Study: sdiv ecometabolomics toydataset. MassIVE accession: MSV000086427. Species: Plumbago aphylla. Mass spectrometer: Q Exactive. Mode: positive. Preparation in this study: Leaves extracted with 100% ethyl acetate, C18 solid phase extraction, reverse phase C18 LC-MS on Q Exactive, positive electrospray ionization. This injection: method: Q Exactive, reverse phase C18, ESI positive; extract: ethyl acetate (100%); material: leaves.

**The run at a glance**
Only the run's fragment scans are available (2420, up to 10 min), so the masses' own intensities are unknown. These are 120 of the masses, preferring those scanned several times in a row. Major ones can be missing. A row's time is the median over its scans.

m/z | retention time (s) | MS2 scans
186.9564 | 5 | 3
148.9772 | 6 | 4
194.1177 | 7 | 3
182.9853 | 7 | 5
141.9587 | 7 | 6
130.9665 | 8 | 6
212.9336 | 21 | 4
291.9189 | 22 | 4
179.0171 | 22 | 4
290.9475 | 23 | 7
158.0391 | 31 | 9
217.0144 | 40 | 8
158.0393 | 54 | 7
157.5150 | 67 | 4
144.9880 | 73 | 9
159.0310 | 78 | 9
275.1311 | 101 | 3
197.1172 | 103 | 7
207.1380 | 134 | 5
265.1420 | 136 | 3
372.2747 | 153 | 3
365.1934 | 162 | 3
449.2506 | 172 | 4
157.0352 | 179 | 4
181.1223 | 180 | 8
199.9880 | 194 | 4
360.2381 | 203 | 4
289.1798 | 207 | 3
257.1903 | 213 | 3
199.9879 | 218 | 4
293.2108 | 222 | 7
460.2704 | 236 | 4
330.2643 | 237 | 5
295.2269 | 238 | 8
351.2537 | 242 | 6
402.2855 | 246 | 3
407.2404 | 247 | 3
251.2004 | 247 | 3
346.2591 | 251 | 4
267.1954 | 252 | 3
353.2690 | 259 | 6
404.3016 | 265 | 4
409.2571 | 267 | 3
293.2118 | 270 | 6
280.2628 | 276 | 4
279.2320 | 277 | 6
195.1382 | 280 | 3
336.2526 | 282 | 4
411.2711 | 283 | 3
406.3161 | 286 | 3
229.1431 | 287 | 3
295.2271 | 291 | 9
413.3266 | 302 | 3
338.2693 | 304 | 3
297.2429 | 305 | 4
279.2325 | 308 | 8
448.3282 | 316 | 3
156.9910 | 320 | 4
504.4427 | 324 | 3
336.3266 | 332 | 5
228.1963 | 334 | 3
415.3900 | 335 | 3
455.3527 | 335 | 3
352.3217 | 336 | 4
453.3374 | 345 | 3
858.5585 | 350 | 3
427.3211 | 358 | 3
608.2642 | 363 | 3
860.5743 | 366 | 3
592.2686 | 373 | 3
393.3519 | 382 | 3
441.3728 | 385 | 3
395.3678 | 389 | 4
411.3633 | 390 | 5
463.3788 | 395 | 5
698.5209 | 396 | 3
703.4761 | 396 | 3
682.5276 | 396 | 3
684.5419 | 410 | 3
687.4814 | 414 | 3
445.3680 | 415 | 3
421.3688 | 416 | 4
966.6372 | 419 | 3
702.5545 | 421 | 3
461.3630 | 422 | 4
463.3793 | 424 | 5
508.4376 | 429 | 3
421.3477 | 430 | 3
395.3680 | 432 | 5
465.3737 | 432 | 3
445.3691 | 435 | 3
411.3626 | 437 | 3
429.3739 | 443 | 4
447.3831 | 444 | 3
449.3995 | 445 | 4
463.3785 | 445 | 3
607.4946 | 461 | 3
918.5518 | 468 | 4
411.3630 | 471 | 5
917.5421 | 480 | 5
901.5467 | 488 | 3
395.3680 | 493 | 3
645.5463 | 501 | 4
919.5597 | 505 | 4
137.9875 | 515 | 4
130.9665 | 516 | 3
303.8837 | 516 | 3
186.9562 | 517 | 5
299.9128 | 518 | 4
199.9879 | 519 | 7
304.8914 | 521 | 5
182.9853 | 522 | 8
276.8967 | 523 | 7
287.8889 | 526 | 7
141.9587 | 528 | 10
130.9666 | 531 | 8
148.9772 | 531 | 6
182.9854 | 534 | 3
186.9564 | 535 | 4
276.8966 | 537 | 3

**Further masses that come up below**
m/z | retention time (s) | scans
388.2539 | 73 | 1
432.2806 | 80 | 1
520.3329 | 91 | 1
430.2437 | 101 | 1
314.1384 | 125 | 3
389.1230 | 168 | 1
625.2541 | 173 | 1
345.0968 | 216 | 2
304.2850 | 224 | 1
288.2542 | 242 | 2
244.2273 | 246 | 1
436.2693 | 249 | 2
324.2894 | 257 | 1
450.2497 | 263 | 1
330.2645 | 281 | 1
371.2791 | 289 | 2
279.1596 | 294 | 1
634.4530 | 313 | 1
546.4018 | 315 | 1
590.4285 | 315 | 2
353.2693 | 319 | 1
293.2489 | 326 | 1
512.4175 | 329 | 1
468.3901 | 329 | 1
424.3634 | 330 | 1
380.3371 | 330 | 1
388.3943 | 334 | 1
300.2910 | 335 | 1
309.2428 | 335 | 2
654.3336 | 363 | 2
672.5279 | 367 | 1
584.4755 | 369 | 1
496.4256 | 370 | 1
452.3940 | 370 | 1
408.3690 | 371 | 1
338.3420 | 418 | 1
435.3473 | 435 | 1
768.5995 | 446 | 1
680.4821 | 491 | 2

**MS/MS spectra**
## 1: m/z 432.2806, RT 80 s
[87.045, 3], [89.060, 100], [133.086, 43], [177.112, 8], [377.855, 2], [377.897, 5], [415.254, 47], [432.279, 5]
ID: Likely Nonaethylene glycol, OCCOCCOCCOCCOCCOCCOCCOCCOCCO (C18H38O10, [M+NH4]+). Likely class: Organooxygen compounds.
Peaks: 89.060 C4H9O2+ from *CCOCCO; 177.112 C8H17O4+ from *CCOCCOCCOCCO; 415.254 C18H39O10+ (NH3 lost); 432.279 precursor
Chance of each structure for C18H38O10 [M+NH4]+: Nonaethylene glycol, OCCOCCOCCOCCOCCOCCOCCOCCOCCO, p=0.87; something else, p=0.13

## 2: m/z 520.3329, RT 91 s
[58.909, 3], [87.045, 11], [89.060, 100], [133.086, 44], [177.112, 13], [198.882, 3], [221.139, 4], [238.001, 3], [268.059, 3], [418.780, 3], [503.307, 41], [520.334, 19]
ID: C22H46O12, [M+NH4]+: undecaethylene glycol or an isomer (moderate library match). OCCOCCOCCOCCOCCOCCOCCOCCOCCOCCOCCO.
Peaks: 87.045 C4H7O2+; 89.060 C4H9O2+; 177.112 C8H17O4+; 221.139 C10H21O5+; 503.307 C22H47O12+ (NH3 lost); 520.334 precursor

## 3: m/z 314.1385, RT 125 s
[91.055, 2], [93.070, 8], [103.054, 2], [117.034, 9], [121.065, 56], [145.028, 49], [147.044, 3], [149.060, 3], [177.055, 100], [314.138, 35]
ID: [M+H]+ of feruloyltyramine (C18H19NO4); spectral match. COc1cc(C=CC(=O)NCCc2ccc(O)cc2)ccc1O.
Peaks: 91.055 C7H7+ benzyl/tropylium; 93.070 C7H9+; 103.054 C8H7+; 117.034 C8H5O+; 121.065 C8H9O+ from *CCc1ccc(O)cc1; 145.028 C9H5O2+; 147.044 C9H7O2+ coumaroyl acylium; 149.060 C9H9O2+ from *C=Cc1ccc(O)c(OC)c1; 177.055 C10H9O3+ feruloyl acylium; 314.138 precursor

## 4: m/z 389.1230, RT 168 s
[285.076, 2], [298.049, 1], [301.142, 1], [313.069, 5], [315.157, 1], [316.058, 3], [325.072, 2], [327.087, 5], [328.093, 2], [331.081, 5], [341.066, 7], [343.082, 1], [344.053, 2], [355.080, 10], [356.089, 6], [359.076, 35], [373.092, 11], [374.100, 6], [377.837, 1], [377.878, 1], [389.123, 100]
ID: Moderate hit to Artemetin, COc1ccc(-c2oc3cc(OC)c(OC)c(O)c3c(=O)c2OC)cc1OC; C20H20O8 as [M+H]+. The formula is firmer than the structure.
Peaks: 285.076 C16H13O5+; 325.072 C18H13O6+; 327.087 C18H15O6+ (C2H6O2 lost); 331.081 C17H15O7+ (C3H6O lost); 341.066 C18H13O7+; 343.082 C18H15O7+ (C2H6O lost); 355.080 C19H15O7+; 356.089 C19H16O7+•; 359.076 C18H15O8+ (C2H6 lost); 373.092 C19H17O8+ (CH4 lost); 374.100 C19H18O8+•; 389.123 precursor

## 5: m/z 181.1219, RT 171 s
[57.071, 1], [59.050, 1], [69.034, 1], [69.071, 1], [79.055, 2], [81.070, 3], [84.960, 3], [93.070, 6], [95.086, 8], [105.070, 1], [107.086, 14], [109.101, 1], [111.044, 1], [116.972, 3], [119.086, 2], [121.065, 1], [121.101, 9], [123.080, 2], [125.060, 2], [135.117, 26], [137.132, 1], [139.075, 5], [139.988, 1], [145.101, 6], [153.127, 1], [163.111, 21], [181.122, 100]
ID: Level 2: Dihydroactinidiolide | C11H16O2 | [M+H]+ | CC1(C)CCCC2(C)OC(=O)C=C12.
Peaks: 57.071 C4H9+; 59.050 C3H7O+; 69.034 C4H5O+; 69.071 C5H9+; 79.055 C6H7+; 81.070 C6H9+; 93.070 C7H9+ (C4H8O2 lost); 95.086 C7H11+ (C4H6O2 lost); 105.070 C8H9+ (C3H8O2 lost); 107.086 C8H11+ (C3H6O2 lost); 109.101 C8H13+ (C3H4O2 lost); 111.044 C6H7O2+ (C5H10 lost); 119.086 C9H11+ (C2H6O2 lost); 121.065 C8H9O+ (C3H8O lost); 121.101 C9H13+ (C2H4O2 lost); 123.080 C8H11O+ (C3H6O lost); 125.060 C7H9O2+ (C4H8 lost); 135.117 C10H15+ (CH2O2 lost); 137.132 C10H17+ (CO2 lost); 139.075 C8H11O2+ (C3H6 lost); 145.101 C11H13+ (2 H2O lost); 153.127 C10H17O+ (CO lost); 163.111 C11H15O+ (H2O lost); 181.122 precursor

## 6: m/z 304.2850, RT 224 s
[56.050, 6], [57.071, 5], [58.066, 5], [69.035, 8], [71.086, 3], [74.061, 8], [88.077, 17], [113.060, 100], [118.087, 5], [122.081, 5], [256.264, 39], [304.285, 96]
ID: [M+H]+ of C17H37NO3; a weak lead is N,N-bis(2-hydroxyethyl)tridecan-1-amine oxide, CCCCCCCCCCCCC[N+]([O-])(CCO)CCO or something close to it.
Peaks: 56.050 C3H6N+; 57.071 C4H9+; 58.066 C3H8N+; 69.035 C4H5O+; 74.061 C3H8NO+; 88.077 C4H10NO+; 113.060 C6H9O2+; 118.087 C5H12NO2+; 122.081 C4H12NO3+; 256.264 C16H34NO+ (CH4O2 lost); 304.285 precursor

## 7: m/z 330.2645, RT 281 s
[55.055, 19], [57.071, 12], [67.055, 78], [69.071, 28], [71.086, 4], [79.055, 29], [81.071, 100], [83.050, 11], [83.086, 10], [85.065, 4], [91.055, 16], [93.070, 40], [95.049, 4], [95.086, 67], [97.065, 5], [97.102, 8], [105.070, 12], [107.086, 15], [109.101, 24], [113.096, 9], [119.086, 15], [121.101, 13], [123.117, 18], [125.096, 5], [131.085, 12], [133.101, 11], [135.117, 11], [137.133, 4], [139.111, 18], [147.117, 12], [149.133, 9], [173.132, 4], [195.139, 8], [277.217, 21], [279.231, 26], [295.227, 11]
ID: [M+NH4]+ of C18H32O4; a weak lead is CCCCCC1OC1CC1OC1CCCCCCCC(=O)O or something close to it.
Peaks: 55.055 C4H7+; 57.071 C4H9+; 67.055 C5H7+; 69.071 C5H9+; 71.086 C5H11+; 79.055 C6H7+; 81.071 C6H9+; 83.050 C5H7O+; 83.086 C6H11+; 85.065 C5H9O+; 91.055 C7H7+; 93.070 C7H9+; 95.049 C6H7O+; 95.086 C7H11+; 97.065 C6H9O+; 97.102 C7H13+; 105.070 C8H9+; 107.086 C8H11+; 109.101 C8H13+; 113.096 C7H13O+; 119.086 C9H11+; 121.101 C9H13+; 123.117 C9H15+; 125.096 C8H13O+; 131.085 C10H11+; 135.117 C10H15+; 137.133 C10H17+; 139.111 C9H15O+; 147.117 C11H15+; 149.133 C11H17+; 173.132 C13H17+; 277.217 C18H29O2+ (2 H2O + NH3 lost); 295.227 C18H31O3+ (H2O + NH3 lost)
Chance of each structure for C18H32O4 [M+NH4]+: CCCCCC1OC1CC1OC1CCCCCCCC(=O)O, p=0.41; something else, p=0.59

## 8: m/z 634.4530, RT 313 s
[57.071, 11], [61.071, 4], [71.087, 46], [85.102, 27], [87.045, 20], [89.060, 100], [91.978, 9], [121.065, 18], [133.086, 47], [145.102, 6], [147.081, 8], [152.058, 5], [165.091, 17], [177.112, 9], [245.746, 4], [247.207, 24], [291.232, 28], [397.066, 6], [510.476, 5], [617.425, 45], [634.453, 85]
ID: Formula C33H60O10, ion [M+NH4]+. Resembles Nonoxynol-9 (CCCCCCCCCc1ccc(OCCOCCOCCOCCOCCOCCOCCOCCOCCO)cc1) but not peak for peak; possibly an isomer.
Peaks: 57.071 C4H9+; 71.087 C5H11+; 85.102 C6H13+; 87.045 C4H7O2+; 89.060 C4H9O2+; 121.065 C8H9O+; 147.081 C10H11O+; 165.091 C10H13O2+; 177.112 C8H17O4+; 247.207 C17H27O+; 291.232 C19H31O2+; 617.425 C33H61O10+ (NH3 lost); 634.453 precursor

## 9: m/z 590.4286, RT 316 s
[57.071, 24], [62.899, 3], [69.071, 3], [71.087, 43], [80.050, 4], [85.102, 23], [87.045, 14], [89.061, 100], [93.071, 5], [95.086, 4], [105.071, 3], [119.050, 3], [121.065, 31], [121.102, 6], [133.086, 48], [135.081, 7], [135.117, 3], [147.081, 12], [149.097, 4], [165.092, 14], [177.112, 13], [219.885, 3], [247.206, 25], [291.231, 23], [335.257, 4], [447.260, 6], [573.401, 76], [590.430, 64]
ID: [M+NH4]+ of C31H56O9; a weak lead is CCCCCCCCCc1ccc(OCCOCCOCCOCCOCCOCCOCCOCCO)cc1 or something close to it.
Peaks: 57.071 C4H9+; 71.087 C5H11+; 85.102 C6H13+; 87.045 C4H7O2+; 93.071 C7H9+; 95.086 C7H11+; 121.065 C8H9O+; 121.102 C9H13+; 135.081 C9H11O+; 147.081 C10H11O+; 149.097 C10H13O+; 165.092 C10H13O2+; 247.206 C17H27O+; 291.231 C19H31O2+; 447.260 C22H39O9+; 573.401 C31H57O9+ (NH3 lost); 590.430 precursor
Chance of each structure for C31H56O9 [M+NH4]+: CCCCCCCCCc1ccc(OCCOCCOCCOCCOCCOCCOCCOCCO)cc1, p=0.42; CCCCCCC(C)(C)c1ccc(OCCOCCOCCOCCOCCOCCOCCOCCO)cc1, p=0.07; CCC(C)CCC(CC)c1ccc(OCCOCCOCCOCCOCCOCCOCCOCCO)cc1, p=0.03; something else, p=0.48

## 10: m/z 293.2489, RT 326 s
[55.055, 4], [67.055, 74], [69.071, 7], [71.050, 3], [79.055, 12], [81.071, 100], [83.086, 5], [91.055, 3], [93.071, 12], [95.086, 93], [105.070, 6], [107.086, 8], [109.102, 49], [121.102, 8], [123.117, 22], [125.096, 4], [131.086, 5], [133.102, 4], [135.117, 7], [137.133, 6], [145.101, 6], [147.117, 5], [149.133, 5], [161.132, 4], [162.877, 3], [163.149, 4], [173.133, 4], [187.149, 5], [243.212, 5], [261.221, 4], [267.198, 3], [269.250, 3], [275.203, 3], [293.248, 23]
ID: A weak lead: FA 18:3 methyl ester, C19H32O2, [M+H]+.
Peaks: 55.055 C4H7+; 67.055 C5H7+; 69.071 C5H9+; 79.055 C6H7+; 81.071 C6H9+; 83.086 C6H11+; 93.071 C7H9+; 95.086 C7H11+; 105.070 C8H9+; 107.086 C8H11+; 109.102 C8H13+; 121.102 C9H13+; 123.117 C9H15+; 131.086 C10H11+; 135.117 C10H15+; 137.133 C10H17+; 145.101 C11H13+; 147.117 C11H15+; 149.133 C11H17+; 161.132 C12H17+; 243.212 C18H27+; 261.221 C18H29O+ (CH4O lost); 293.248 precursor

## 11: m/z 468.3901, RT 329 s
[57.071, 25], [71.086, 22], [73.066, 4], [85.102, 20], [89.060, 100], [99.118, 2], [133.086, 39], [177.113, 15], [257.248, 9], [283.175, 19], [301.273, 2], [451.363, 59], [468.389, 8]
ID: [M+NH4]+ of C24H50O7; a weak lead is Hexaethylene glycol monododecyl ether, CCCCCCCCCCCCOCCOCCOCCOCCOCCOCCO or something close to it. Likely class: Organooxygen compounds.
Peaks: 57.071 C4H9+; 71.086 C5H11+; 85.102 C6H13+; 257.248 C16H33O2+; 283.175 C12H27O7+; 451.363 C24H51O7+ (NH3 lost); 468.389 precursor

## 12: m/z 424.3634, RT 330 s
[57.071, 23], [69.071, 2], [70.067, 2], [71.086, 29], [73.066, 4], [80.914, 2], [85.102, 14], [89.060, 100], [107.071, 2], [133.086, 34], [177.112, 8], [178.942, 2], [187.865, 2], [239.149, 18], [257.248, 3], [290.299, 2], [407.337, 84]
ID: Likely Laureth-5, CCCCCCCCCCCCOCCOCCOCCOCCOCCO or a close isomer (C22H46O6, [M+NH4]+).
Peaks: 57.071 C4H9+; 71.086 C5H11+; 85.102 C6H13+; 239.149 C10H23O6+; 407.337 C22H47O6+ (NH3 lost)

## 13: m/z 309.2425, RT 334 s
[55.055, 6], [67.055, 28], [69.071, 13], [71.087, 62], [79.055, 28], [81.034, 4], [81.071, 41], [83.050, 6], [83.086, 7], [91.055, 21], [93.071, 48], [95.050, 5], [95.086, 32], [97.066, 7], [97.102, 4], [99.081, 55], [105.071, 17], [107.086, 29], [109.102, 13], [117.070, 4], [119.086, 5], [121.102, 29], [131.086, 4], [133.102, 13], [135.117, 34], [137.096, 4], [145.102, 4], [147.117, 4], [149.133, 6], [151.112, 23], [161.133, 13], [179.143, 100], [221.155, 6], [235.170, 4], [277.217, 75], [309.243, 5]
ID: A weak lead: FA 18:3;O methyl ester, C19H32O3, [M+H]+.
Peaks: 55.055 C4H7+; 67.055 C5H7+; 69.071 C5H9+; 71.087 C5H11+; 79.055 C6H7+; 81.071 C6H9+; 83.050 C5H7O+; 83.086 C6H11+; 91.055 C7H7+; 93.071 C7H9+; 95.050 C6H7O+; 95.086 C7H11+; 97.066 C6H9O+; 99.081 C6H11O+; 105.071 C8H9+; 107.086 C8H11+; 109.102 C8H13+; 119.086 C9H11+; 121.102 C9H13+; 135.117 C10H15+; 147.117 C11H15+; 149.133 C11H17+; 151.112 C10H15O+; 161.133 C12H17+; 179.143 C12H19O+; 221.155 C14H21O2+ (C5H12O lost); 277.217 C18H29O2+ (CH4O lost); 309.243 precursor

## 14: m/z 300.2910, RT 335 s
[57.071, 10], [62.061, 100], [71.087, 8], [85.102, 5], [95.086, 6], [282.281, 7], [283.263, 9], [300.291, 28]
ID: [M+H]+, C18H37NO2, CCCCCCCCCCCCCCCC(=O)NCCO, Palmitoylethanolamide [level 2] Chain, branch and double-bond positions are not determined.
Peaks: 57.071 C4H9+; 62.061 C2H8NO+; 71.087 C5H11+; 85.102 C6H13+; 95.086 C7H11+; 282.281 C18H36NO+ (H2O lost); 283.263 C18H35O2+ (NH3 lost); 300.291 precursor

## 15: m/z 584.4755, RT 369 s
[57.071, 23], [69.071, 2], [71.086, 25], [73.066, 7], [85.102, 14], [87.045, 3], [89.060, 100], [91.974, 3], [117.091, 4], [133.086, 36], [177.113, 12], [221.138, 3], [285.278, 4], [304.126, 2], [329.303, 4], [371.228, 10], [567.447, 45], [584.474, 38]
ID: Likely CCCCCCCCCCCCCCOCCOCCOCCOCCOCCOCCOCCOCCO or a close isomer (C30H62O9, [M+NH4]+).
Peaks: 57.071 C4H9+; 71.086 C5H11+; 73.066 C4H9O+; 85.102 C6H13+; 89.060 C4H9O2+; 177.113 C8H17O4+; 285.278 C18H37O2+; 371.228 C16H35O9+; 567.447 C30H63O9+ (NH3 lost); 584.474 precursor

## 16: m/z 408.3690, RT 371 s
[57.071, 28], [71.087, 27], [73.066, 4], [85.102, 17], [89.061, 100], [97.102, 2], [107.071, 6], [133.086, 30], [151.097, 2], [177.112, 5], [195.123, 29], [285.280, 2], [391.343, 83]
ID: [M+NH4]+ of C22H46O5; a weak lead is 2-[2-[2-(2-tetradecoxyethoxy)ethoxy]ethoxy]ethanol, CCCCCCCCCCCCCCOCCOCCOCCOCCO or something close to it. Likely class: Organooxygen compounds.
Peaks: 57.071 C4H9+; 71.087 C5H11+; 85.102 C6H13+; 107.071 C4H11O3+; 195.123 C8H19O5+; 391.343 C22H47O5+ (NH3 lost)

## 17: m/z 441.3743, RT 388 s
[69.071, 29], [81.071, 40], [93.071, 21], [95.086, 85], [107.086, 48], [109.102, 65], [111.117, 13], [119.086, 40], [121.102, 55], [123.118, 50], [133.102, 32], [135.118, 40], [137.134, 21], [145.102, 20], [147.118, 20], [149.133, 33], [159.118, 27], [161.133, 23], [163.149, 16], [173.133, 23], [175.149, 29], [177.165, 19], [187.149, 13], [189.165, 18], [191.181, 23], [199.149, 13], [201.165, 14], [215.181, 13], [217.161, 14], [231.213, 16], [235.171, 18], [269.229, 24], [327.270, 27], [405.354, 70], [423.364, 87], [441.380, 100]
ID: Tentative: 22-Hydoxy-2-hopen-1-one (C30H48O2, [M+H]+), CC(C)(O)C1CCC2(C)C1CCC1(C)C2CCC2C3(C)C(=O)C=CC(C)(C)C3CCC21C, or a close isomer.
Peaks: 69.071 C5H9+; 81.071 C6H9+; 93.071 C7H9+; 95.086 C7H11+; 107.086 C8H11+; 109.102 C8H13+; 119.086 C9H11+; 121.102 C9H13+; 123.118 C9H15+; 135.118 C10H15+; 137.134 C10H17+; 145.102 C11H13+; 147.118 C11H15+; 149.133 C11H17+; 159.118 C12H15+; 161.133 C12H17+; 163.149 C12H19+; 173.133 C13H17+; 175.149 C13H19+; 177.165 C13H21+; 187.149 C14H19+; 189.165 C14H21+; 191.181 C14H23+; 199.149 C15H19+; 201.165 C15H21+; 215.181 C16H23+; 231.213 C17H27+; 405.354 C30H45+ (2 H2O lost); 423.364 C30H47O+ (H2O lost)

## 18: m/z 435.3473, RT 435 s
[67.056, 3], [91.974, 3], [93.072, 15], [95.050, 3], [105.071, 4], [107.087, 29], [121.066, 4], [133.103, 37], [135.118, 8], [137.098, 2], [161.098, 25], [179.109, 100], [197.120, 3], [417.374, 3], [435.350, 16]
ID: [M+H]+ of C27H46O4; a weak lead is 3-O-palmitoylloliolide, CCCCCCCCCCCCCCCC(=O)OC1CC(C)(C)C2=CC(=O)OC2(C)C1 or something close to it.
Peaks: 93.072 C7H9+; 107.087 C8H11+; 135.118 C10H15+; 161.098 C11H13O+; 179.109 C11H15O2+; 435.350 precursor

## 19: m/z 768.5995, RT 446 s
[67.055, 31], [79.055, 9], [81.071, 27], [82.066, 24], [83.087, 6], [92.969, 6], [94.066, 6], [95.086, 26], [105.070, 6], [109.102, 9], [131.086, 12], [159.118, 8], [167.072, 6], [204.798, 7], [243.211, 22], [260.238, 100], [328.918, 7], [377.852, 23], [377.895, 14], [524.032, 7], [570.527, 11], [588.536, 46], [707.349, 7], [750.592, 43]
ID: Likely the lipid HexCer 38:3;O3 (C44H81NO9, [M+H]+).
Peaks: 67.055 C5H7+; 79.055 C6H7+; 81.071 C6H9+; 82.066 C5H8N+; 83.087 C6H11+; 94.066 C6H8N+; 95.086 C7H11+; 105.070 C8H9+; 109.102 C8H13+; 131.086 C10H11+; 159.118 C12H15+; 167.072 C9H11O3+; 243.211 C18H27+; 260.238 C18H30N+; 570.527 C38H68NO2+; 588.536 C38H70NO3+; 750.592 C44H80NO8+ (H2O lost)

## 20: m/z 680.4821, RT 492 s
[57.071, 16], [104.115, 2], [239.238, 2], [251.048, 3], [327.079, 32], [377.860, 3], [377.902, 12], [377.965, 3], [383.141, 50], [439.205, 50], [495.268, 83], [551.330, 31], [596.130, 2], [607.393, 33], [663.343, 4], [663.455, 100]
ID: Likely Tris(2,4-di-tert-butylphenyl)phosphate, CC(C)(C)c1ccc(OP(=O)(Oc2ccc(C(C)(C)C)cc2C(C)(C)C)Oc2ccc(C(C)(C)C)cc2C(C)(C)C)c(C(C)(C)C)c1 (C42H63O4P, [M+NH4]+).
Peaks: 57.071 C4H9+ from *C(C)(C)C; 327.079 C18H16O4P+; 383.141 C22H24O4P+; 439.205 C26H32O4P+; 495.268 C30H40O4P+; 551.330 C34H48O4P+; 607.393 C38H56O4P+ (C4H11N lost); 663.455 C42H64O4P+ (NH3 lost)
Chance of each structure for C42H63O4P [M+NH4]+: Tris(2,4-di-tert-butylphenyl)phosphate, CC(C)(C)c1ccc(OP(=O)(Oc2ccc(C(C)(C)C)cc2C(C)(C)C)Oc2ccc(C(C)(C)C)cc2C(C)(C)C)c(C(C)(C)C)c1, p=0.83; something else, p=0.17

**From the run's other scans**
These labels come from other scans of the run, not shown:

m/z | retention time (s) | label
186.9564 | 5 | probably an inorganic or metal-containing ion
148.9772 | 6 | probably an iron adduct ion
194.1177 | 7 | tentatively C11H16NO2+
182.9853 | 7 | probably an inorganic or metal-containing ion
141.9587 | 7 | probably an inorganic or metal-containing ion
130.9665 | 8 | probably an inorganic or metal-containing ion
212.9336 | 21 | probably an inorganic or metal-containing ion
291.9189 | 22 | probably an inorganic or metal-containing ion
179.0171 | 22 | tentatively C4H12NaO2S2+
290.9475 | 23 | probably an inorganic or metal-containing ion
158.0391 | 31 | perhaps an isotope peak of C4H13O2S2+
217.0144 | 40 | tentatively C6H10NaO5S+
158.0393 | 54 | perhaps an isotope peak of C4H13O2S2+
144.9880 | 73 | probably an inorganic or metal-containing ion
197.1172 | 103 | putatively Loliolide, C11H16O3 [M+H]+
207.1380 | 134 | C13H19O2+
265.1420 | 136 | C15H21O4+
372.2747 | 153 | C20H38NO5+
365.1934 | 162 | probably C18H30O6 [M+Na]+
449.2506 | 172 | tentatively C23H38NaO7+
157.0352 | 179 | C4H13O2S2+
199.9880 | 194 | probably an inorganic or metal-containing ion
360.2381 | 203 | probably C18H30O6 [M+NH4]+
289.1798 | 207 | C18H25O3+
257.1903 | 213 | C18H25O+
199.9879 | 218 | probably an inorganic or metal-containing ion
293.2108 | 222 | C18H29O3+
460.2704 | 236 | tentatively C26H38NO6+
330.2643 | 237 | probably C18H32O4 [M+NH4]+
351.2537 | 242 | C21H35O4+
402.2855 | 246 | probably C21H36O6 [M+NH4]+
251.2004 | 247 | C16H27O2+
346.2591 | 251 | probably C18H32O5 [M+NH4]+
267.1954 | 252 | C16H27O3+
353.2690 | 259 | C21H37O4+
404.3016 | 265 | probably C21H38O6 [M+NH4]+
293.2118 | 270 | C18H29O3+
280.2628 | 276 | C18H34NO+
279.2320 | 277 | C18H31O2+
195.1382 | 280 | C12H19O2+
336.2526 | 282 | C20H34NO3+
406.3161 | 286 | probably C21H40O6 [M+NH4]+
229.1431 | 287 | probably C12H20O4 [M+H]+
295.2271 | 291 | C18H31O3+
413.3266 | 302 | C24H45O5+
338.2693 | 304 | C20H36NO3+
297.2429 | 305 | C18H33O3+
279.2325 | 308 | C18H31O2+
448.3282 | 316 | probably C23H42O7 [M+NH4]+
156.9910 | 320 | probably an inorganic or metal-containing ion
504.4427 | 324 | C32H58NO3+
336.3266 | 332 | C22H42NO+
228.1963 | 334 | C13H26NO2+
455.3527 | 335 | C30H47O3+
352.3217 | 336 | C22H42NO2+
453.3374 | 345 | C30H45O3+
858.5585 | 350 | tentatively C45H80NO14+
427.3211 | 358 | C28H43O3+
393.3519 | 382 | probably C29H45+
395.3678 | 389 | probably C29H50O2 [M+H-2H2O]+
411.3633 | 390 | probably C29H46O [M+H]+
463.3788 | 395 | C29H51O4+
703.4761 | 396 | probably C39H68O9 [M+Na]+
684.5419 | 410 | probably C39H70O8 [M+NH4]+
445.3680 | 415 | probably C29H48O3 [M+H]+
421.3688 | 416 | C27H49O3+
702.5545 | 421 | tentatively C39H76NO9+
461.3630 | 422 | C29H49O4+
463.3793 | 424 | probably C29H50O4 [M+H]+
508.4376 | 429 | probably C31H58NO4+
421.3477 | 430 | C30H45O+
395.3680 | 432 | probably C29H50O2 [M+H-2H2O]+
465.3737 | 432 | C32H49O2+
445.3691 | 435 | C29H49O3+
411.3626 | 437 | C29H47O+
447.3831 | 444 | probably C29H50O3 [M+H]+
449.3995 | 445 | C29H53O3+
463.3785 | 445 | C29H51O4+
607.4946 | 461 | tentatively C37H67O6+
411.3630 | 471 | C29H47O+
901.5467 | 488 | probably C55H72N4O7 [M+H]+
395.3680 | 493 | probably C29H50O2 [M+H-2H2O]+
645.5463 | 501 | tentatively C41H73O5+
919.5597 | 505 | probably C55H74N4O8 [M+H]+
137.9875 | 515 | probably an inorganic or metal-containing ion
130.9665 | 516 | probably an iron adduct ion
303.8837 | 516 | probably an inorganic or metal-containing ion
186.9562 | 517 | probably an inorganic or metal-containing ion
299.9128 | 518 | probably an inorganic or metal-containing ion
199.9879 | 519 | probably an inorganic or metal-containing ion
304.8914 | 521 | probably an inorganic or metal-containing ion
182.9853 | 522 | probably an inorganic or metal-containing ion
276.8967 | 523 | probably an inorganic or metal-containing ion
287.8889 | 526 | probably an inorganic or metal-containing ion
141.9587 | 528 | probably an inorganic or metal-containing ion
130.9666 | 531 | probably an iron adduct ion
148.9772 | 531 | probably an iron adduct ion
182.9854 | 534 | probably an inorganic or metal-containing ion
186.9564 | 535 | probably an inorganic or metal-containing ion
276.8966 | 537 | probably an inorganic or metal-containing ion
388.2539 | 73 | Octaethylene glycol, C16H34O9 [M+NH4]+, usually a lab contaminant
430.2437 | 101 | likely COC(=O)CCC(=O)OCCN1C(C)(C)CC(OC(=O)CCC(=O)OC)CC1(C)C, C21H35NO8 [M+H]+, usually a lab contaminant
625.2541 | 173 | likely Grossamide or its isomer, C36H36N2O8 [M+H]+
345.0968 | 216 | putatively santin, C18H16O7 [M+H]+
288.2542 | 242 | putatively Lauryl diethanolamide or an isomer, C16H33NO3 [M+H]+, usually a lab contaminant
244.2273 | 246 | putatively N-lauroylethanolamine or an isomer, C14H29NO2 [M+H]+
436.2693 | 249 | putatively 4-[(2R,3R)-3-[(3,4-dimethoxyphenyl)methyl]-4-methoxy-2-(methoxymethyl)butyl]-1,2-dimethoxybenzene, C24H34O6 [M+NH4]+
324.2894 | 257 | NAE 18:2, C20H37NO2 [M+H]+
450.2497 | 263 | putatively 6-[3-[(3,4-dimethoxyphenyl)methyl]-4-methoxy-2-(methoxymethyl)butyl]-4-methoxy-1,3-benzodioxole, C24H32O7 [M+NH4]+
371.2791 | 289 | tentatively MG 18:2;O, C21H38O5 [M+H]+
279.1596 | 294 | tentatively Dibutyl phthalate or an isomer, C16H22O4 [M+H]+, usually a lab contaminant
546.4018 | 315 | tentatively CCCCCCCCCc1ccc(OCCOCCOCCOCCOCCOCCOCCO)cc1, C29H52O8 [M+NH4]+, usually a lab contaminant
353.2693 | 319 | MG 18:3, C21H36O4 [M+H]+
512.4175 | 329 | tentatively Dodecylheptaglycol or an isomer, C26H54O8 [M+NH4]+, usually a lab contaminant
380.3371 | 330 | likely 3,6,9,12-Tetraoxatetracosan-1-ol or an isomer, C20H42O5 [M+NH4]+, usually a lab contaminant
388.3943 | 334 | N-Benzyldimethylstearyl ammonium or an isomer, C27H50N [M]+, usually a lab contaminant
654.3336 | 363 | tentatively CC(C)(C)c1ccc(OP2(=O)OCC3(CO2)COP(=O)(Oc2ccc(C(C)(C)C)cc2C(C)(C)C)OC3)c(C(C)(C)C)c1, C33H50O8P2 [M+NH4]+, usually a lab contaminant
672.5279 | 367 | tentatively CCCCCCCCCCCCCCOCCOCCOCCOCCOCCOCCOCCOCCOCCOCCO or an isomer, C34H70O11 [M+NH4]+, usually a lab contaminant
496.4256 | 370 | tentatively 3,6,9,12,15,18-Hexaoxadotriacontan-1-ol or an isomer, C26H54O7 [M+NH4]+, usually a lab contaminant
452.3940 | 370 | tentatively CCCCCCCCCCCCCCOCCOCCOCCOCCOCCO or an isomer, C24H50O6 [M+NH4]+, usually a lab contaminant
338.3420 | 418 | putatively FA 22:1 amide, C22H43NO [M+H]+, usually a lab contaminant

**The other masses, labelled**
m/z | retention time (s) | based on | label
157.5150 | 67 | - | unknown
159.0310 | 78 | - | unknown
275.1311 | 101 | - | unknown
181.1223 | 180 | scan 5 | putatively Dihydroactinidiolide, C11H16O2 [M+H]+
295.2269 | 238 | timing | probably [M+H-H2O]+ of the molecule that gives 330.2643 (C18H32O4)
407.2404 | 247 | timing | probably [M+Na]+ of the molecule that gives 402.2855 (C21H36O6)
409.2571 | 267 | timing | probably [M+Na]+ of the molecule that gives 404.3016 (C21H38O6)
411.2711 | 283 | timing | probably [M+Na]+ of the molecule that gives 406.3161 (C21H40O6)
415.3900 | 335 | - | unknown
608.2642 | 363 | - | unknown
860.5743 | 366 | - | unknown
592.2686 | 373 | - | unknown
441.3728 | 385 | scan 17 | tentatively 22-Hydoxy-2-hopen-1-one or an isomer, C30H48O2 [M+H]+
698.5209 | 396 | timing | probably [M+NH4]+ of the molecule that gives 703.4761 (C39H68O9)
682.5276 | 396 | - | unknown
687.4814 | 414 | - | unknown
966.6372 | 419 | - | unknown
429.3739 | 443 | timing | probably [M+H-H2O]+ of the molecule that gives 447.3831 (C29H50O3)
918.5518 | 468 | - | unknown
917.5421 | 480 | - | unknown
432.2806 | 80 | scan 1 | likely Nonaethylene glycol, C18H38O10 [M+NH4]+, usually a lab contaminant
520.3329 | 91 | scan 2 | tentatively undecaethylene glycol or an isomer, C22H46O12 [M+NH4]+, usually a lab contaminant
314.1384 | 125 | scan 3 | putatively feruloyltyramine, C18H19NO4 [M+H]+
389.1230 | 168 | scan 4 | tentatively Artemetin or an isomer, C20H20O8 [M+H]+
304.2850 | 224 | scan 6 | tentatively N,N-bis(2-hydroxyethyl)tridecan-1-amine oxide or an isomer, C17H37NO3 [M+H]+, usually a lab contaminant
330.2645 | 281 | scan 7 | tentatively CCCCCC1OC1CC1OC1CCCCCCCC(=O)O or an isomer, C18H32O4 [M+NH4]+
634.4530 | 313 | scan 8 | tentatively Nonoxynol-9 or an isomer, C33H60O10 [M+NH4]+, usually a lab contaminant
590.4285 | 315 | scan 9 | tentatively CCCCCCCCCc1ccc(OCCOCCOCCOCCOCCOCCOCCOCCO)cc1 or an isomer, C31H56O9 [M+NH4]+, usually a lab contaminant
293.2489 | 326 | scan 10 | tentatively FA 18:3 methyl ester, C19H32O2 [M+H]+
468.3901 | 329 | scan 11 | tentatively Hexaethylene glycol monododecyl ether or an isomer, C24H50O7 [M+NH4]+, usually a lab contaminant
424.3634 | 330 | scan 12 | likely Laureth-5 or an isomer, C22H46O6 [M+NH4]+, usually a lab contaminant
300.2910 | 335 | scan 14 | putatively Palmitoylethanolamide or an isomer, C18H37NO2 [M+H]+
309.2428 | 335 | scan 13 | tentatively FA 18:3;O methyl ester, C19H32O3 [M+H]+
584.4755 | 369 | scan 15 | likely CCCCCCCCCCCCCCOCCOCCOCCOCCOCCOCCOCCOCCO or an isomer, C30H62O9 [M+NH4]+, usually a lab contaminant
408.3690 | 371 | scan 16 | tentatively 2-[2-[2-(2-tetradecoxyethoxy)ethoxy]ethoxy]ethanol or an isomer, C22H46O5 [M+NH4]+, usually a lab contaminant
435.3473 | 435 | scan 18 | tentatively 3-O-palmitoylloliolide or an isomer, C27H46O4 [M+H]+
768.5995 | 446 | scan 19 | likely HexCer 38:3;O3, C44H81NO9 [M+H]+
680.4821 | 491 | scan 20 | likely Tris(2,4-di-tert-butylphenyl)phosphate, C42H63O4P [M+NH4]+, usually a lab contaminant

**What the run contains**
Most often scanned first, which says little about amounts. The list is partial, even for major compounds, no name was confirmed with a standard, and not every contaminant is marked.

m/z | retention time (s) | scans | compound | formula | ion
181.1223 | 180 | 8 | putatively Dihydroactinidiolide | C11H16O2 | [M+H]+
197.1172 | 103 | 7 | putatively Loliolide | C11H16O3 | [M+H]+
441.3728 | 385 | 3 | tentatively 22-Hydoxy-2-hopen-1-one or an isomer | C30H48O2 | [M+H]+
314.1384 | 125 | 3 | putatively feruloyltyramine | C18H19NO4 | [M+H]+
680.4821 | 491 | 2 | likely Tris(2,4-di-tert-butylphenyl)phosphate, usually a lab contaminant | C42H63O4P | [M+NH4]+
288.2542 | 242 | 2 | putatively Lauryl diethanolamide or an isomer, usually a lab contaminant | C16H33NO3 | [M+H]+
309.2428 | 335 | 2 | tentatively FA 18:3;O methyl ester | C19H32O3 | [M+H]+
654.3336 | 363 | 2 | tentatively CC(C)(C)c1ccc(OP2(=O)OCC3(CO2)COP(=O)(Oc2ccc(C(C)(C)C)cc2C(C)(C)C)OC3)c(C(C)(C)C)c1, usually a lab contaminant | C33H50O8P2 | [M+NH4]+
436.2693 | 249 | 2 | putatively 4-[(2R,3R)-3-[(3,4-dimethoxyphenyl)methyl]-4-methoxy-2-(methoxymethyl)butyl]-1,2-dimethoxybenzene | C24H34O6 | [M+NH4]+
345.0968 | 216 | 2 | putatively santin | C18H16O7 | [M+H]+
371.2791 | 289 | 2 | tentatively MG 18:2;O | C21H38O5 | [M+H]+
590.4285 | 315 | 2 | tentatively CCCCCCCCCc1ccc(OCCOCCOCCOCCOCCOCCOCCOCCO)cc1 or an isomer, usually a lab contaminant | C31H56O9 | [M+NH4]+
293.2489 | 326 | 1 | tentatively FA 18:3 methyl ester | C19H32O2 | [M+H]+
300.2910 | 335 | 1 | putatively Palmitoylethanolamide or an isomer | C18H37NO2 | [M+H]+
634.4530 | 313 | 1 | tentatively Nonoxynol-9 or an isomer, usually a lab contaminant | C33H60O10 | [M+NH4]+
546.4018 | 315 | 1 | tentatively CCCCCCCCCc1ccc(OCCOCCOCCOCCOCCOCCOCCO)cc1, usually a lab contaminant | C29H52O8 | [M+NH4]+
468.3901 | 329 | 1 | tentatively Hexaethylene glycol monododecyl ether or an isomer, usually a lab contaminant | C24H50O7 | [M+NH4]+
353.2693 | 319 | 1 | MG 18:3 | C21H36O4 | [M+H]+
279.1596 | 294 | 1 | tentatively Dibutyl phthalate or an isomer, usually a lab contaminant | C16H22O4 | [M+H]+
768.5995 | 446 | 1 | likely HexCer 38:3;O3 | C44H81NO9 | [M+H]+
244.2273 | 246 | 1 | putatively N-lauroylethanolamine or an isomer | C14H29NO2 | [M+H]+
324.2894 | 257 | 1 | NAE 18:2 | C20H37NO2 | [M+H]+
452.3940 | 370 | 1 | tentatively CCCCCCCCCCCCCCOCCOCCOCCOCCOCCO or an isomer, usually a lab contaminant | C24H50O6 | [M+NH4]+
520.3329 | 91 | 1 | tentatively undecaethylene glycol or an isomer, usually a lab contaminant | C22H46O12 | [M+NH4]+
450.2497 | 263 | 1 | putatively 6-[3-[(3,4-dimethoxyphenyl)methyl]-4-methoxy-2-(methoxymethyl)butyl]-4-methoxy-1,3-benzodioxole | C24H32O7 | [M+NH4]+
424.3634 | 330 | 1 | likely Laureth-5 or an isomer, usually a lab contaminant | C22H46O6 | [M+NH4]+
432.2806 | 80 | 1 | likely Nonaethylene glycol, usually a lab contaminant | C18H38O10 | [M+NH4]+
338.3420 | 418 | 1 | putatively FA 22:1 amide, usually a lab contaminant | C22H43NO | [M+H]+
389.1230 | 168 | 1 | tentatively Artemetin or an isomer | C20H20O8 | [M+H]+
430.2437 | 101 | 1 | likely COC(=O)CCC(=O)OCCN1C(C)(C)CC(OC(=O)CCC(=O)OC)CC1(C)C, usually a lab contaminant | C21H35NO8 | [M+H]+
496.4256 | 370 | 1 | tentatively 3,6,9,12,15,18-Hexaoxadotriacontan-1-ol or an isomer, usually a lab contaminant | C26H54O7 | [M+NH4]+
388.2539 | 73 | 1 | Octaethylene glycol, usually a lab contaminant | C16H34O9 | [M+NH4]+
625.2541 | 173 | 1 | likely Grossamide or its isomer | C36H36N2O8 | [M+H]+
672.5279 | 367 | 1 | tentatively CCCCCCCCCCCCCCOCCOCCOCCOCCOCCOCCOCCOCCOCCOCCO or an isomer, usually a lab contaminant | C34H70O11 | [M+NH4]+
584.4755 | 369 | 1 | likely CCCCCCCCCCCCCCOCCOCCOCCOCCOCCOCCOCCOCCO or an isomer, usually a lab contaminant | C30H62O9 | [M+NH4]+
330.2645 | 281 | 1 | tentatively CCCCCC1OC1CC1OC1CCCCCCCC(=O)O or an isomer | C18H32O4 | [M+NH4]+
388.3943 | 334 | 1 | N-Benzyldimethylstearyl ammonium or an isomer, usually a lab contaminant | C27H50N | [M]+
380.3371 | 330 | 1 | likely 3,6,9,12-Tetraoxatetracosan-1-ol or an isomer, usually a lab contaminant | C20H42O5 | [M+NH4]+
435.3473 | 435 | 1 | tentatively 3-O-palmitoylloliolide or an isomer | C27H46O4 | [M+H]+
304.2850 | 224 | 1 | tentatively N,N-bis(2-hydroxyethyl)tridecan-1-amine oxide or an isomer, usually a lab contaminant | C17H37NO3 | [M+H]+
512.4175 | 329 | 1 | tentatively Dodecylheptaglycol or an isomer, usually a lab contaminant | C26H54O8 | [M+NH4]+
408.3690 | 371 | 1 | tentatively 2-[2-[2-(2-tetradecoxyethoxy)ethoxy]ethoxy]ethanol or an isomer, usually a lab contaminant | C22H46O5 | [M+NH4]+